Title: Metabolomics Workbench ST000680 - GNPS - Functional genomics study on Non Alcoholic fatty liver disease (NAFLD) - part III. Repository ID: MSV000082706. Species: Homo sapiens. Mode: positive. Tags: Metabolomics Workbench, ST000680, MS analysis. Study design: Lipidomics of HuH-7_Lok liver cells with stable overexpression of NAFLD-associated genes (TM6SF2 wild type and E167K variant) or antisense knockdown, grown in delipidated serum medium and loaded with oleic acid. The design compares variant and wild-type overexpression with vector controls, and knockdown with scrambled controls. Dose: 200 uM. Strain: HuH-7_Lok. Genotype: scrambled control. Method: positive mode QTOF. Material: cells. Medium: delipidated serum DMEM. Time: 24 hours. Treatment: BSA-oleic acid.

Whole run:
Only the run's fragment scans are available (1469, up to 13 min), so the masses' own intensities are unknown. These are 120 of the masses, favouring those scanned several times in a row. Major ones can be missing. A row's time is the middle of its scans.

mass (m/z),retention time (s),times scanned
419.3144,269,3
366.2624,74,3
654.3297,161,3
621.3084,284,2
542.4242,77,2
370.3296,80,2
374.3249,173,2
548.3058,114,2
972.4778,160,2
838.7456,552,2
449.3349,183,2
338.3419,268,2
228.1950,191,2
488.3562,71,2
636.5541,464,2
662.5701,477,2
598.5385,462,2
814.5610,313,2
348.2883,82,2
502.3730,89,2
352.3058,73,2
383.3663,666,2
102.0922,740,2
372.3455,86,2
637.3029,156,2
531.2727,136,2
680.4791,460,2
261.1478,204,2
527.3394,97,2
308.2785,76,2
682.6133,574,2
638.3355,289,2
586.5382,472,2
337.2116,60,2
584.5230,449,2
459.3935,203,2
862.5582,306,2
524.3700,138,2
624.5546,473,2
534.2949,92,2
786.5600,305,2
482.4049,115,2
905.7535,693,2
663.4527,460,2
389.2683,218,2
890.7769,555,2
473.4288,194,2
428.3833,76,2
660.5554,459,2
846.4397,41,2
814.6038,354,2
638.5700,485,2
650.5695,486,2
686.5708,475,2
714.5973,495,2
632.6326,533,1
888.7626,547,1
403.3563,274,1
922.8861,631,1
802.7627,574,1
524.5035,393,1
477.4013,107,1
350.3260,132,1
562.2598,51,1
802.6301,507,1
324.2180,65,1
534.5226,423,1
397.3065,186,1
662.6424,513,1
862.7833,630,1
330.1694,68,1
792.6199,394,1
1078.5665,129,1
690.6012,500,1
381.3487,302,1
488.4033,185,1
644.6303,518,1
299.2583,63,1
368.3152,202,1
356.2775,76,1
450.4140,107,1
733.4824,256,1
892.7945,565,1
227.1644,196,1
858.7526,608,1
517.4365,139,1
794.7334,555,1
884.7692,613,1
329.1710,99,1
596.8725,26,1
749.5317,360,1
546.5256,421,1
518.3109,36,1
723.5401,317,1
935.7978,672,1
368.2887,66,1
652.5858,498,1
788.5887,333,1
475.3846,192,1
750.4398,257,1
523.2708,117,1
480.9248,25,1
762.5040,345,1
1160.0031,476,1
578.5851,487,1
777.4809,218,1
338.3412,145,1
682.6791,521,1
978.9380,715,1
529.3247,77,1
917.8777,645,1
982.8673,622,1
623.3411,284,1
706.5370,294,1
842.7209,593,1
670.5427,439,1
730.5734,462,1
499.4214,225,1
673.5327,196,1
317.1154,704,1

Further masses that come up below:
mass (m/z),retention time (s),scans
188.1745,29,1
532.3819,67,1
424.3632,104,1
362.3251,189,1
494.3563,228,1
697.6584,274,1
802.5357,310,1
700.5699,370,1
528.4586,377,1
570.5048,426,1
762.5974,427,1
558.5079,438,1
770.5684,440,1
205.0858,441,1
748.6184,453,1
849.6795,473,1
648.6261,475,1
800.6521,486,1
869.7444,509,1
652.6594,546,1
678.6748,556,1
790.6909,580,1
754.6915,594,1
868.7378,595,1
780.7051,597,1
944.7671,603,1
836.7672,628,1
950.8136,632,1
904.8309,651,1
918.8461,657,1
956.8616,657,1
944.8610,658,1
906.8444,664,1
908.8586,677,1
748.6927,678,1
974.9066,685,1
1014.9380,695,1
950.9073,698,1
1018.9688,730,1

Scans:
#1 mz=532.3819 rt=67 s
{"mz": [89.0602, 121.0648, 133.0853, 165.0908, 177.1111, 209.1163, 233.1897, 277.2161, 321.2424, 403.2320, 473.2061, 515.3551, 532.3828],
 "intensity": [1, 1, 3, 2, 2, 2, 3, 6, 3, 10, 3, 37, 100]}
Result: Likely CC(C)(C)CC(C)(C)c1ccc(OCCOCCOCCOCCOCCOCCOCCO)cc1 (C28H50O8, [M+NH4]+). (p = 0.73).
Possible structures for C28H50O8 [M+NH4]+ (probability): CC(C)(C)CC(C)(C)c1ccc(OCCOCCOCCOCCOCCOCCOCCO)cc1 (73%) | CCCCCC(C)(C)c1ccc(OCCOCCOCCOCCOCCOCCOCCO)cc1 (3%) | something else (24%)
Fragment ions: 165.0908 C10H13O2+ | 209.1163 C12H17O3+ | 233.1897 C16H25O+ (piece *CCOc1ccc(C(C)(C)CC(C)(C)C)cc1) | 277.2161 C18H29O2+ (piece *CCOCCOc1ccc(C(C)(C)CC(C)(C)C)cc1) | 403.2320 C20H35O8+ (piece *c1ccc(OCCOCCOCCOCCOCCOCCOCCO)cc1) | 515.3551 C28H51O8+ (NH3 lost) | 532.3828 precursor

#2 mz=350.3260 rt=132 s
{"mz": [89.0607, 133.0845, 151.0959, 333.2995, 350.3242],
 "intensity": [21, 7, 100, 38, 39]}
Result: [M+NH4]+ of C19H40O4; a weak lead is 2-[2-(2-tridecoxyethoxy)ethoxy]ethanol, CCCCCCCCCCCCCOCCOCCOCCO or something close to it. (p = 0.51).
Fragment ions: 151.0959 C6H15O4+ | 333.2995 C19H41O4+ (NH3 lost) | 350.3242 precursor

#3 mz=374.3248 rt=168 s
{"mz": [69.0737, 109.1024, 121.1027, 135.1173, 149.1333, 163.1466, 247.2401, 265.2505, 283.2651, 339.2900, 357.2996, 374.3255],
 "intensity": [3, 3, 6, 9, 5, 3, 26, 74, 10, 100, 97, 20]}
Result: Tentatively the lipid MG 18:1 (C21H40O4, [M+NH4]+). This ion alone may not settle the call. (p = 0.57).
Fragment ions: 135.1173 C10H15+ | 149.1333 C11H17+ | 339.2900 C21H39O3+ (H2O + NH3 lost) | 357.2996 C21H41O4+ (NH3 lost) | 374.3255 precursor

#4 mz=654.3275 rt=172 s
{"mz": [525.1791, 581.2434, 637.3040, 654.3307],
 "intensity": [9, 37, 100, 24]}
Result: Tentatively CC(C)(C)c1ccc(OP2(=O)OCC3(CO2)COP(=O)(Oc2ccc(C(C)(C)C)cc2C(C)(C)C)OC3)c(C(C)(C)C)c1 (C33H50O8P2, [M+NH4]+). (p = 0.63).
Possible structures for C33H50O8P2 [M+NH4]+ (probability): CC(C)(C)c1ccc(OP2(=O)OCC3(CO2)COP(=O)(Oc2ccc(C(C)(C)C)cc2C(C)(C)C)OC3)c(C(C)(C)C)c1 (63%) | something else (37%)
Fragment ions: 525.1791 C25H35O8P2+ | 581.2434 C29H43O8P2+ (C4H11N lost) | 637.3040 C33H51O8P2+ (NH3 lost) | 654.3307 precursor

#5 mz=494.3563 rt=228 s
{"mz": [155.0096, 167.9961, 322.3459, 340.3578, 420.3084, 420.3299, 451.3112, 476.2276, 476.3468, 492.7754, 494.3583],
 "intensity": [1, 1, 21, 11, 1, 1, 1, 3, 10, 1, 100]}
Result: C25H52NO6P, seen as [M+H]+: LPE O-20:1.
Fragment ions: 155.0096 C3H8O5P+ | 322.3459 C22H44N+ | 340.3578 C22H46NO+ | 476.3468 C25H51NO5P+ (H2O lost) | 494.3583 precursor

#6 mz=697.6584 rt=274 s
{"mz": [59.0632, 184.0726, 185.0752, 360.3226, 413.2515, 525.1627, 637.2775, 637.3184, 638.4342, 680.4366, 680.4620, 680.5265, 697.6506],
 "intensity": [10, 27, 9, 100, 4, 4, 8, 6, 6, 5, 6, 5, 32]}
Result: Likely the lipid FA 22:1 amide (C22H43NO, [2M+Na]+). This ion alone may not settle the call. (p = 0.88).
Fragment ions: 360.3226 C22H43NNaO+ | 697.6506 precursor

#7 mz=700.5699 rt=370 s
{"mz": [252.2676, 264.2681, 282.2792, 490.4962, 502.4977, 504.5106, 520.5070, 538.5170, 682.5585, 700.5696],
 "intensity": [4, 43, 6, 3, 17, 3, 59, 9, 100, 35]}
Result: Level 3: HexCer 18:1;O2/16:0 | C40H77NO8 | [M+H]+.
Fragment ions: 252.2676 C17H34N+ | 264.2681 C18H34N+ | 282.2792 C18H36NO+ | 502.4977 C34H64NO+ | 520.5070 C34H66NO2+ | 538.5170 C34H68NO3+ | 682.5585 C40H76NO7+ (H2O lost) | 700.5696 precursor

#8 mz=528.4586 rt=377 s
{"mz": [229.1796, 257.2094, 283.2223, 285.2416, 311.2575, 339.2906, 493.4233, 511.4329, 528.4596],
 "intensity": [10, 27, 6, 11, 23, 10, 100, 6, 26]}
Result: Lipid: DG 28:1 (C31H58O5, [M+NH4]+).
Fragment ions: 229.1796 C13H25O3+ | 257.2094 C15H29O3+ | 285.2416 C17H33O3+ | 311.2575 C19H35O3+ | 339.2906 C21H39O3+ | 493.4233 C31H57O4+ (H2O + NH3 lost) | 511.4329 C31H59O5+ (NH3 lost) | 528.4596 precursor

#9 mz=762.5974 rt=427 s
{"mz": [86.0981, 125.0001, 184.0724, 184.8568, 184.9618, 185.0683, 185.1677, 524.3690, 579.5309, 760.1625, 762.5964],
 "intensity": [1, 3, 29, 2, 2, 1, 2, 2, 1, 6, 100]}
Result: phosphatidylcholine; PC 34:0; C42H84NO8P; [M+H]+.
Fragment ions: 125.0001 C2H6O4P+ | 184.0724 C5H15NO4P+ | 524.3690 C26H55NO7P+ | 579.5309 C37H71O4+ | 762.5964 precursor

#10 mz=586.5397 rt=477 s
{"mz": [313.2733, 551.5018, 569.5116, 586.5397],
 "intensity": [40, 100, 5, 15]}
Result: Fragments are those of a diacylglycerol. Mass fits DG 16:0_16:0, C35H68O5, as [M+NH4]+.
Fragment ions: 313.2733 C19H37O3+ | 551.5018 C35H67O4+ (H2O + NH3 lost) | 569.5116 C35H69O5+ (NH3 lost) | 586.5397 precursor

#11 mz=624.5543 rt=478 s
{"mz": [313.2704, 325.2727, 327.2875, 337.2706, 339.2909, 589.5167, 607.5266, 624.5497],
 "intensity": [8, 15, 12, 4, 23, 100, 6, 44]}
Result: [M+NH4]+ of DG 35:2, C38H70O5 (rule-based lipid annotation).
Fragment ions: 325.2727 C20H37O3+ | 327.2875 C20H39O3+ | 339.2909 C21H39O3+ | 589.5167 C38H69O4+ (H2O + NH3 lost) | 607.5266 C38H71O5+ (NH3 lost) | 624.5497 precursor

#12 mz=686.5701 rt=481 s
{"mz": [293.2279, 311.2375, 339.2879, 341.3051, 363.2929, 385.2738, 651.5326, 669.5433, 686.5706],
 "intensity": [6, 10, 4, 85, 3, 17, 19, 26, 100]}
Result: [M+NH4]+ of DG 18:0_22:6, C43H72O5 (rule-based lipid annotation).
Fragment ions: 293.2279 C22H29+ | 311.2375 C22H31O+ | 339.2879 C21H39O3+ | 341.3051 C21H41O3+ | 385.2738 C25H37O3+ | 651.5326 C43H71O4+ (H2O + NH3 lost) | 669.5433 C43H73O5+ (NH3 lost) | 686.5706 precursor

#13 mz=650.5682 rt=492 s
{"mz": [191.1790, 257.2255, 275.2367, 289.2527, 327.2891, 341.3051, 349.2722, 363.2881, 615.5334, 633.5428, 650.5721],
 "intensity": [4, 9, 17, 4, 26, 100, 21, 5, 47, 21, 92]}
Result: [M+NH4]+ of DG 18:0_19:3, C40H72O5 (rule-based lipid annotation). Double-bond positions are not determined.
Fragment ions: 191.1790 C14H23+ | 257.2255 C19H29+ | 275.2367 C19H31O+ | 289.2527 C20H33O+ | 327.2891 C20H39O3+ | 341.3051 C21H41O3+ | 349.2722 C22H37O3+ | 363.2881 C23H39O3+ | 615.5334 C40H71O4+ (H2O + NH3 lost) | 633.5428 C40H73O5+ (NH3 lost) | 650.5721 precursor

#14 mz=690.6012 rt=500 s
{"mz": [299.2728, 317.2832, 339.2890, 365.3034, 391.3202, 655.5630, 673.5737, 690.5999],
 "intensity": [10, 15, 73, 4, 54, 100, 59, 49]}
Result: The fragments point to diacylglycerol: DG 18:1_22:3, C43H76O5, [M+NH4]+.
Fragment ions: 299.2728 C22H35+ | 317.2832 C22H37O+ | 339.2890 C21H39O3+ | 365.3034 C23H41O3+ | 391.3202 C25H43O3+ | 655.5630 C43H75O4+ (H2O + NH3 lost) | 673.5737 C43H77O5+ (NH3 lost) | 690.5999 precursor

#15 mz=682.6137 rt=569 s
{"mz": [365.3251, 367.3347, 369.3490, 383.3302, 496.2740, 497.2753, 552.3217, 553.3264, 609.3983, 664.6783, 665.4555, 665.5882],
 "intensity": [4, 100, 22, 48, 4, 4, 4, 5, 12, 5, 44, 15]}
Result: Likely the lipid CE 18:2;O (C45H76O3, [M+NH4]+). (p = 0.83).
Fragment ions: 367.3347 C27H43+ | 383.3302 C27H43O+ | 665.5882 C45H77O3+ (NH3 lost)

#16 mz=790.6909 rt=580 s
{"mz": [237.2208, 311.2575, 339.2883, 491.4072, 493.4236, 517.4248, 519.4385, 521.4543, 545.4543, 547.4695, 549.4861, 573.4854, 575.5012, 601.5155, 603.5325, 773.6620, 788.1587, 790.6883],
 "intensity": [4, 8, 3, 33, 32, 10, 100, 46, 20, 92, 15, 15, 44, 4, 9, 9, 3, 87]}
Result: Level 3: TG 46:3 | C49H88O6 | [M+NH4]+.
Fragment ions: 237.2208 C16H29O+ | 311.2575 C19H35O3+ | 491.4072 C31H55O4+ | 493.4236 C31H57O4+ | 517.4248 C33H57O4+ | 519.4385 C33H59O4+ | 521.4543 C33H61O4+ | 545.4543 C35H61O4+ | 547.4695 C35H63O4+ | 549.4861 C35H65O4+ | 573.4854 C37H65O4+ | 575.5012 C37H67O4+ | 603.5325 C39H71O4+ | 773.6620 C49H89O6+ (NH3 lost) | 790.6883 precursor

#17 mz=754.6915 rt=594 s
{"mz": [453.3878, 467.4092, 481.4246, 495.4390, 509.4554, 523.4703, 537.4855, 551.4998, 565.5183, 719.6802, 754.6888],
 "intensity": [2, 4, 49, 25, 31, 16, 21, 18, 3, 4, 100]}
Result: Lipid: TG 43:0 (C46H88O6, [M+NH4]+).
Fragment ions: 467.4092 C29H55O4+ | 481.4246 C30H57O4+ | 495.4390 C31H59O4+ | 509.4554 C32H61O4+ | 523.4703 C33H63O4+ | 537.4855 C34H65O4+ | 551.4998 C35H67O4+ | 565.5183 C36H69O4+ | 754.6888 precursor

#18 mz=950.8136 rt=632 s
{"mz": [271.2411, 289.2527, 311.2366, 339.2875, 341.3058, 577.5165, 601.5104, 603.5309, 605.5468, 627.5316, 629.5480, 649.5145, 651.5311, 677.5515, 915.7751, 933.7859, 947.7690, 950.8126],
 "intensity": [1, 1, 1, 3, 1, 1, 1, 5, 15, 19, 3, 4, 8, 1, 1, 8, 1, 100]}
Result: [M+NH4]+ of TG 58:7, C61H104O6 (rule-based lipid annotation).
Fragment ions: 271.2411 C20H31+ | 289.2527 C20H33O+ | 311.2366 C22H31O+ | 339.2875 C21H39O3+ | 603.5309 C39H71O4+ | 605.5468 C39H73O4+ | 627.5316 C41H71O4+ | 629.5480 C41H73O4+ | 651.5311 C43H71O4+ | 677.5515 C45H73O4+ | 933.7859 C61H105O6+ (NH3 lost) | 950.8126 precursor

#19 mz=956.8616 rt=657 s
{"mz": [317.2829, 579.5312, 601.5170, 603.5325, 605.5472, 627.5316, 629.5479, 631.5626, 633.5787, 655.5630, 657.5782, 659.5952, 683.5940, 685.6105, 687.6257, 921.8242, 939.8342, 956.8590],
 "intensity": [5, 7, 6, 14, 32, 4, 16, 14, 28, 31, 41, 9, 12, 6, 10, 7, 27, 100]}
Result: Lipid: TG 58:4 (C61H110O6, [M+NH4]+).
Fragment ions: 317.2829 C22H37O+ | 579.5312 C37H71O4+ | 601.5170 C39H69O4+ | 603.5325 C39H71O4+ | 605.5472 C39H73O4+ | 627.5316 C41H71O4+ | 629.5479 C41H73O4+ | 631.5626 C41H75O4+ | 633.5787 C41H77O4+ | 655.5630 C43H75O4+ | 657.5782 C43H77O4+ | 659.5952 C43H79O4+ | 683.5940 C45H79O4+ | 685.6105 C45H81O4+ | 687.6257 C45H83O4+ | 921.8242 C61H109O5+ (H2O + NH3 lost) | 939.8342 C61H111O6+ (NH3 lost) | 956.8590 precursor

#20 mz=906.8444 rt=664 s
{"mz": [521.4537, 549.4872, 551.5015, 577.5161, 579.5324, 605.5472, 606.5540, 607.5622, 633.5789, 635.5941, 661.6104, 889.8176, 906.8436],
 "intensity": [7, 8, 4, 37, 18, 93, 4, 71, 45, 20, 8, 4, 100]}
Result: [M+NH4]+ of TG 54:1, C57H108O6 (rule-based lipid annotation).
Fragment ions: 521.4537 C33H61O4+ | 549.4872 C35H65O4+ | 551.5015 C35H67O4+ | 577.5161 C37H69O4+ | 579.5324 C37H71O4+ | 605.5472 C39H73O4+ | 607.5622 C39H75O4+ | 633.5789 C41H77O4+ | 635.5941 C41H79O4+ | 661.6104 C43H81O4+ | 889.8176 C57H109O6+ (NH3 lost) | 906.8436 precursor

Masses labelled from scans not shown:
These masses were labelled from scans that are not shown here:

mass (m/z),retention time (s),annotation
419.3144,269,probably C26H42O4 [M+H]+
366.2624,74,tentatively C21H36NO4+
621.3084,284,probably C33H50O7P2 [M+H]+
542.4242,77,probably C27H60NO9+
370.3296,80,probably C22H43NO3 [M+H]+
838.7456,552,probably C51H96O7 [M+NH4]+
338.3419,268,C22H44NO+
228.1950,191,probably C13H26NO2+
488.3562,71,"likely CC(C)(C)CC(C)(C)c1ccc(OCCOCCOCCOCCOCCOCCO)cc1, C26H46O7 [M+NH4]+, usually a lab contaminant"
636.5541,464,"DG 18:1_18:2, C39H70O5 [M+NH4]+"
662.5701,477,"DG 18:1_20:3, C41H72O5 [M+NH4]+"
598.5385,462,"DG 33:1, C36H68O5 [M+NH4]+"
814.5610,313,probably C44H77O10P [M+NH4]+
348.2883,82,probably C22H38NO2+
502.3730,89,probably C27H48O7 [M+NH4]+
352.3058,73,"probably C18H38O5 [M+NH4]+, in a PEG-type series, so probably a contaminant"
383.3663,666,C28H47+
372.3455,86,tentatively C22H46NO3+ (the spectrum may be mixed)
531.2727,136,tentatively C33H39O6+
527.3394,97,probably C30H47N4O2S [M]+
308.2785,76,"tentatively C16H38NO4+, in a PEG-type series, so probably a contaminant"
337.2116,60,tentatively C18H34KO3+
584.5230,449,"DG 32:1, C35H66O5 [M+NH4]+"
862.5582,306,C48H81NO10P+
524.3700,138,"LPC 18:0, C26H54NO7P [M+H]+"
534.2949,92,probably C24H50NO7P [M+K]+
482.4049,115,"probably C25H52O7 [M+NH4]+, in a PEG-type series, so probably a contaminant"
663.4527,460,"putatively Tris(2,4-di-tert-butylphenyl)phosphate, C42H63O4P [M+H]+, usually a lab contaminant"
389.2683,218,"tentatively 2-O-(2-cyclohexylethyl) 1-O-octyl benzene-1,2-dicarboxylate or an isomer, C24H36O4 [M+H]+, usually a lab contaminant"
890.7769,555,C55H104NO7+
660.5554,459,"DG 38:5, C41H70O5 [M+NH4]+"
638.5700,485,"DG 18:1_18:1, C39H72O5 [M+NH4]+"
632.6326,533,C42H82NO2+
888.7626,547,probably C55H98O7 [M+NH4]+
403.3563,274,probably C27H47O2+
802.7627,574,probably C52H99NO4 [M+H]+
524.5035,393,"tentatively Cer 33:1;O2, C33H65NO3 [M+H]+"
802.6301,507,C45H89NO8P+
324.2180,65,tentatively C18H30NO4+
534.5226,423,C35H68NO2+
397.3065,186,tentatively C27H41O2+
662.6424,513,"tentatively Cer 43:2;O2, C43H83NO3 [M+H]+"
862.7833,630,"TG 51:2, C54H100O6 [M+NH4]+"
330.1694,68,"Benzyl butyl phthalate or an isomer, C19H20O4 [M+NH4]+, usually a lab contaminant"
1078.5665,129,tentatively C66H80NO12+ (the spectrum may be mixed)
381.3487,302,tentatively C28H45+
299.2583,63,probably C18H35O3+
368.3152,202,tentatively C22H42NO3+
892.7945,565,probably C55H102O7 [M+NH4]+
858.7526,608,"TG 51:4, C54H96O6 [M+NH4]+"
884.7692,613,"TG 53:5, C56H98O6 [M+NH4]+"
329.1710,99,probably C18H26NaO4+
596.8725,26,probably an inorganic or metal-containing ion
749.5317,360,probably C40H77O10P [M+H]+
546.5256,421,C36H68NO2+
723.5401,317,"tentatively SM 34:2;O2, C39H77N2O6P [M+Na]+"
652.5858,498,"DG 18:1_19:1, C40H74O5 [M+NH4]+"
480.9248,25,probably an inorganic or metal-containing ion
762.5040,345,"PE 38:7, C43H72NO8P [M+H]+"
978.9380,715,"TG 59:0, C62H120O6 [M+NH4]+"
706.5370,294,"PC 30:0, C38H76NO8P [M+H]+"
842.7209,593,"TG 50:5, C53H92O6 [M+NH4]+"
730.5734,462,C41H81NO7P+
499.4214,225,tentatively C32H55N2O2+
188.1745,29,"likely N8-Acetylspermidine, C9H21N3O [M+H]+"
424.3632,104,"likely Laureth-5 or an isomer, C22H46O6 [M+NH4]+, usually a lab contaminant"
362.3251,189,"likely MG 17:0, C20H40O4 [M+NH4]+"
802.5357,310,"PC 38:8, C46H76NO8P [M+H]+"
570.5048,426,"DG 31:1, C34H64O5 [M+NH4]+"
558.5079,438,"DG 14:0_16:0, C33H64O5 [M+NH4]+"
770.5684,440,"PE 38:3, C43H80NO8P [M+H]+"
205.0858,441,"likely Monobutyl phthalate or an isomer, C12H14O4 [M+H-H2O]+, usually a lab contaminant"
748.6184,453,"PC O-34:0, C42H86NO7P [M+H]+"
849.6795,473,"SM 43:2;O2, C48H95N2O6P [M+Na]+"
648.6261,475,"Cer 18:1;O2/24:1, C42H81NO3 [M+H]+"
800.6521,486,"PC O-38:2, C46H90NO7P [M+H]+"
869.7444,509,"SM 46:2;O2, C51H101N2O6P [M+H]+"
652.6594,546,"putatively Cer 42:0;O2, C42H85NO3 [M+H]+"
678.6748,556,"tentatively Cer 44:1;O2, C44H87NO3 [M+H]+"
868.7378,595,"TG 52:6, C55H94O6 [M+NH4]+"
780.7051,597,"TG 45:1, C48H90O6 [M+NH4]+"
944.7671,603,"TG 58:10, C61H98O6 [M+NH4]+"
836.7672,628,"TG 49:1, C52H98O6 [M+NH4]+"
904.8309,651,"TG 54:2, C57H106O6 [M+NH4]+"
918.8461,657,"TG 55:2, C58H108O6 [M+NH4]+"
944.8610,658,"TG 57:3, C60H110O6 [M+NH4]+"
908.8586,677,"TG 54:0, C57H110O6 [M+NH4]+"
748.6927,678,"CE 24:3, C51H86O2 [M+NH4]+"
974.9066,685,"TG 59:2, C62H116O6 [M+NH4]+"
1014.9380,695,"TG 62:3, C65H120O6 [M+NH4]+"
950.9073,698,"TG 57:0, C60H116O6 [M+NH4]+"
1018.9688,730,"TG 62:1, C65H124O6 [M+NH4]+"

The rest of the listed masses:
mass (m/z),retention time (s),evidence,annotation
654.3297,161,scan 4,"tentatively CC(C)(C)c1ccc(OP2(=O)OCC3(CO2)COP(=O)(Oc2ccc(C(C)(C)C)cc2C(C)(C)C)OC3)c(C(C)(C)C)c1, C33H50O8P2 [M+NH4]+, usually a lab contaminant"
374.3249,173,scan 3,"tentatively MG 18:1, C21H40O4 [M+NH4]+"
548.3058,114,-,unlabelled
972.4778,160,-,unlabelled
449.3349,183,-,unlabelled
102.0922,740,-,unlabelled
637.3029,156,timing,"probably [M+H]+ of the molecule that gives 654.3297 (C33H50O8P2), usually a lab contaminant"
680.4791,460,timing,"probably [M+NH4]+ of the molecule that gives 663.4527 (putatively Tris(2,4-di-tert-butylphenyl)phosphate), usually a lab contaminant"
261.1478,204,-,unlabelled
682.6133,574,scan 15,"likely CE 18:2;O, C45H76O3 [M+NH4]+"
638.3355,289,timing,probably [M+NH4]+ of the molecule that gives 621.3084 (C33H50O7P2)
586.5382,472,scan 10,"DG 16:0_16:0, C35H68O5 [M+NH4]+"
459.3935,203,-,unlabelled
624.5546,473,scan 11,"DG 35:2, C38H70O5 [M+NH4]+"
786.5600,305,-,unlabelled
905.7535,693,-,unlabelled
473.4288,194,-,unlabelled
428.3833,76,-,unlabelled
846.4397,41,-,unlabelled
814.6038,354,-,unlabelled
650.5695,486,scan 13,"DG 18:0_19:3, C40H72O5 [M+NH4]+"
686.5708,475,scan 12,"DG 18:0_22:6, C43H72O5 [M+NH4]+"
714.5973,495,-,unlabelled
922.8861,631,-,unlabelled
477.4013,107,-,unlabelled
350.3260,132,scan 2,"tentatively 2-[2-(2-tridecoxyethoxy)ethoxy]ethanol or an isomer, C19H40O4 [M+NH4]+, usually a lab contaminant"
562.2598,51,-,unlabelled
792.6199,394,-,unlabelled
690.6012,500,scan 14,"DG 18:1_22:3, C43H76O5 [M+NH4]+"
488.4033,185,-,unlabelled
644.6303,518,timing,probably [M+H-H2O]+ of the molecule that gives 662.6424 (tentatively Cer 43:2;O2)
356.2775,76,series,"likely a PEG-type polymer or detergent, in a series 44.026 Da apart in neutral mass"
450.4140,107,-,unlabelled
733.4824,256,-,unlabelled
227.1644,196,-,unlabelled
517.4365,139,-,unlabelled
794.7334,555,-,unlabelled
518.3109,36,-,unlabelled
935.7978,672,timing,probably [M+2Na-H]+ of the molecule that gives 908.8586 (TG 54:0)
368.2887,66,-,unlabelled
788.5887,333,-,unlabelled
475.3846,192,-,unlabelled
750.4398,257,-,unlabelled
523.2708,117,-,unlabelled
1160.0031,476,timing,probably [2M+Na]+ of the molecule that gives 586.5382 (DG 16:0_16:0)
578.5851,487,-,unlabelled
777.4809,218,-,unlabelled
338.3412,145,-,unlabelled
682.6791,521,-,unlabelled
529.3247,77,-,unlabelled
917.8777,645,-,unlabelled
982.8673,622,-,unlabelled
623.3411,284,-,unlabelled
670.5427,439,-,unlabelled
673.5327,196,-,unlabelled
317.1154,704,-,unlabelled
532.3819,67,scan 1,"likely CC(C)(C)CC(C)(C)c1ccc(OCCOCCOCCOCCOCCOCCOCCO)cc1, C28H50O8 [M+NH4]+, usually a lab contaminant"
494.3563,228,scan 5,"putatively LPE O-20:1, C25H52NO6P [M+H]+"
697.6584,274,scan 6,"likely FA 22:1 amide, C22H43NO [2M+Na]+, usually a lab contaminant"
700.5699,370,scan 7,"HexCer 18:1;O2/16:0, C40H77NO8 [M+H]+"
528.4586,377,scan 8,"DG 28:1, C31H58O5 [M+NH4]+"
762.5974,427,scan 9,"PC 34:0, C42H84NO8P [M+H]+"
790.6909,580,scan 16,"TG 46:3, C49H88O6 [M+NH4]+"
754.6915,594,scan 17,"TG 43:0, C46H88O6 [M+NH4]+"
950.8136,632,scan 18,"TG 58:7, C61H104O6 [M+NH4]+"
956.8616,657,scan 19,"TG 58:4, C61H110O6 [M+NH4]+"
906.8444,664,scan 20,"TG 54:1, C57H108O6 [M+NH4]+"

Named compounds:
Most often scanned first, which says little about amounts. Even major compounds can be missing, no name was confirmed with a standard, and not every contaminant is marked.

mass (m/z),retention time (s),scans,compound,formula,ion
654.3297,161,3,"tentatively CC(C)(C)c1ccc(OP2(=O)OCC3(CO2)COP(=O)(Oc2ccc(C(C)(C)C)cc2C(C)(C)C)OC3)c(C(C)(C)C)c1, usually a lab contaminant",C33H50O8P2,[M+NH4]+
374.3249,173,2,tentatively MG 18:1,C21H40O4,[M+NH4]+
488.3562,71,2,"likely CC(C)(C)CC(C)(C)c1ccc(OCCOCCOCCOCCOCCOCCO)cc1, usually a lab contaminant",C26H46O7,[M+NH4]+
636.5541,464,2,DG 18:1_18:2,C39H70O5,[M+NH4]+
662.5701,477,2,DG 18:1_20:3,C41H72O5,[M+NH4]+
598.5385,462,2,DG 33:1,C36H68O5,[M+NH4]+
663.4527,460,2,"putatively Tris(2,4-di-tert-butylphenyl)phosphate, usually a lab contaminant",C42H63O4P,[M+H]+
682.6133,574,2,likely CE 18:2;O,C45H76O3,[M+NH4]+
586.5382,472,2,DG 16:0_16:0,C35H68O5,[M+NH4]+
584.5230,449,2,DG 32:1,C35H66O5,[M+NH4]+
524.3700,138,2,LPC 18:0,C26H54NO7P,[M+H]+
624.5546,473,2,DG 35:2,C38H70O5,[M+NH4]+
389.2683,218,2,"tentatively 2-O-(2-cyclohexylethyl) 1-O-octyl benzene-1,2-dicarboxylate or an isomer, usually a lab contaminant",C24H36O4,[M+H]+
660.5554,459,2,DG 38:5,C41H70O5,[M+NH4]+
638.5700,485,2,DG 18:1_18:1,C39H72O5,[M+NH4]+
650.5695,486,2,DG 18:0_19:3,C40H72O5,[M+NH4]+
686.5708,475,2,DG 18:0_22:6,C43H72O5,[M+NH4]+
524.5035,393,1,tentatively Cer 33:1;O2,C33H65NO3,[M+H]+
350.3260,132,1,"tentatively 2-[2-(2-tridecoxyethoxy)ethoxy]ethanol or an isomer, usually a lab contaminant",C19H40O4,[M+NH4]+
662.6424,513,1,tentatively Cer 43:2;O2,C43H83NO3,[M+H]+
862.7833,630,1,TG 51:2,C54H100O6,[M+NH4]+
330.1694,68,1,"Benzyl butyl phthalate or an isomer, usually a lab contaminant",C19H20O4,[M+NH4]+
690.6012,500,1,DG 18:1_22:3,C43H76O5,[M+NH4]+
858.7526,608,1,TG 51:4,C54H96O6,[M+NH4]+
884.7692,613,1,TG 53:5,C56H98O6,[M+NH4]+
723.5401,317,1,tentatively SM 34:2;O2,C39H77N2O6P,[M+Na]+
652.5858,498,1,DG 18:1_19:1,C40H74O5,[M+NH4]+
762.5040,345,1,PE 38:7,C43H72NO8P,[M+H]+
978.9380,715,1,TG 59:0,C62H120O6,[M+NH4]+
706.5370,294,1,PC 30:0,C38H76NO8P,[M+H]+
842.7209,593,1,TG 50:5,C53H92O6,[M+NH4]+
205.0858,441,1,"likely Monobutyl phthalate or an isomer, usually a lab contaminant",C12H14O4,[M+H-H2O]+
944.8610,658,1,TG 57:3,C60H110O6,[M+NH4]+
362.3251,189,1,likely MG 17:0,C20H40O4,[M+NH4]+
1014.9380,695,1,TG 62:3,C65H120O6,[M+NH4]+
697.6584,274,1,"likely FA 22:1 amide, usually a lab contaminant",C22H43NO,[2M+Na]+
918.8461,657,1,TG 55:2,C58H108O6,[M+NH4]+
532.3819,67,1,"likely CC(C)(C)CC(C)(C)c1ccc(OCCOCCOCCOCCOCCOCCOCCO)cc1, usually a lab contaminant",C28H50O8,[M+NH4]+
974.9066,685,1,TG 59:2,C62H116O6,[M+NH4]+
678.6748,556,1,tentatively Cer 44:1;O2,C44H87NO3,[M+H]+
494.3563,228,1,putatively LPE O-20:1,C25H52NO6P,[M+H]+
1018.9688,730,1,TG 62:1,C65H124O6,[M+NH4]+
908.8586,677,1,TG 54:0,C57H110O6,[M+NH4]+
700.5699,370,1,HexCer 18:1;O2/16:0,C40H77NO8,[M+H]+
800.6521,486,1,PC O-38:2,C46H90NO7P,[M+H]+
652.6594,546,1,putatively Cer 42:0;O2,C42H85NO3,[M+H]+
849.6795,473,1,SM 43:2;O2,C48H95N2O6P,[M+Na]+
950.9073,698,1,TG 57:0,C60H116O6,[M+NH4]+
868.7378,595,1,TG 52:6,C55H94O6,[M+NH4]+
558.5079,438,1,DG 14:0_16:0,C33H64O5,[M+NH4]+
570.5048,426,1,DG 31:1,C34H64O5,[M+NH4]+
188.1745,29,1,likely N8-Acetylspermidine,C9H21N3O,[M+H]+
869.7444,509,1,SM 46:2;O2,C51H101N2O6P,[M+H]+
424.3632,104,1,"likely Laureth-5 or an isomer, usually a lab contaminant",C22H46O6,[M+NH4]+
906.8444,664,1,TG 54:1,C57H108O6,[M+NH4]+
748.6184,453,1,PC O-34:0,C42H86NO7P,[M+H]+
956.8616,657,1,TG 58:4,C61H110O6,[M+NH4]+
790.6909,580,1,TG 46:3,C49H88O6,[M+NH4]+
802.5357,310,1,PC 38:8,C46H76NO8P,[M+H]+
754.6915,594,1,TG 43:0,C46H88O6,[M+NH4]+
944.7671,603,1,TG 58:10,C61H98O6,[M+NH4]+
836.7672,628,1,TG 49:1,C52H98O6,[M+NH4]+
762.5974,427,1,PC 34:0,C42H84NO8P,[M+H]+
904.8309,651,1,TG 54:2,C57H106O6,[M+NH4]+
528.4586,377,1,DG 28:1,C31H58O5,[M+NH4]+
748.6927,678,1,CE 24:3,C51H86O2,[M+NH4]+
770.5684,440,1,PE 38:3,C43H80NO8P,[M+H]+
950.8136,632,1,TG 58:7,C61H104O6,[M+NH4]+
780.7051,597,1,TG 45:1,C48H90O6,[M+NH4]+
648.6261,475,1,Cer 18:1;O2/24:1,C42H81NO3,[M+H]+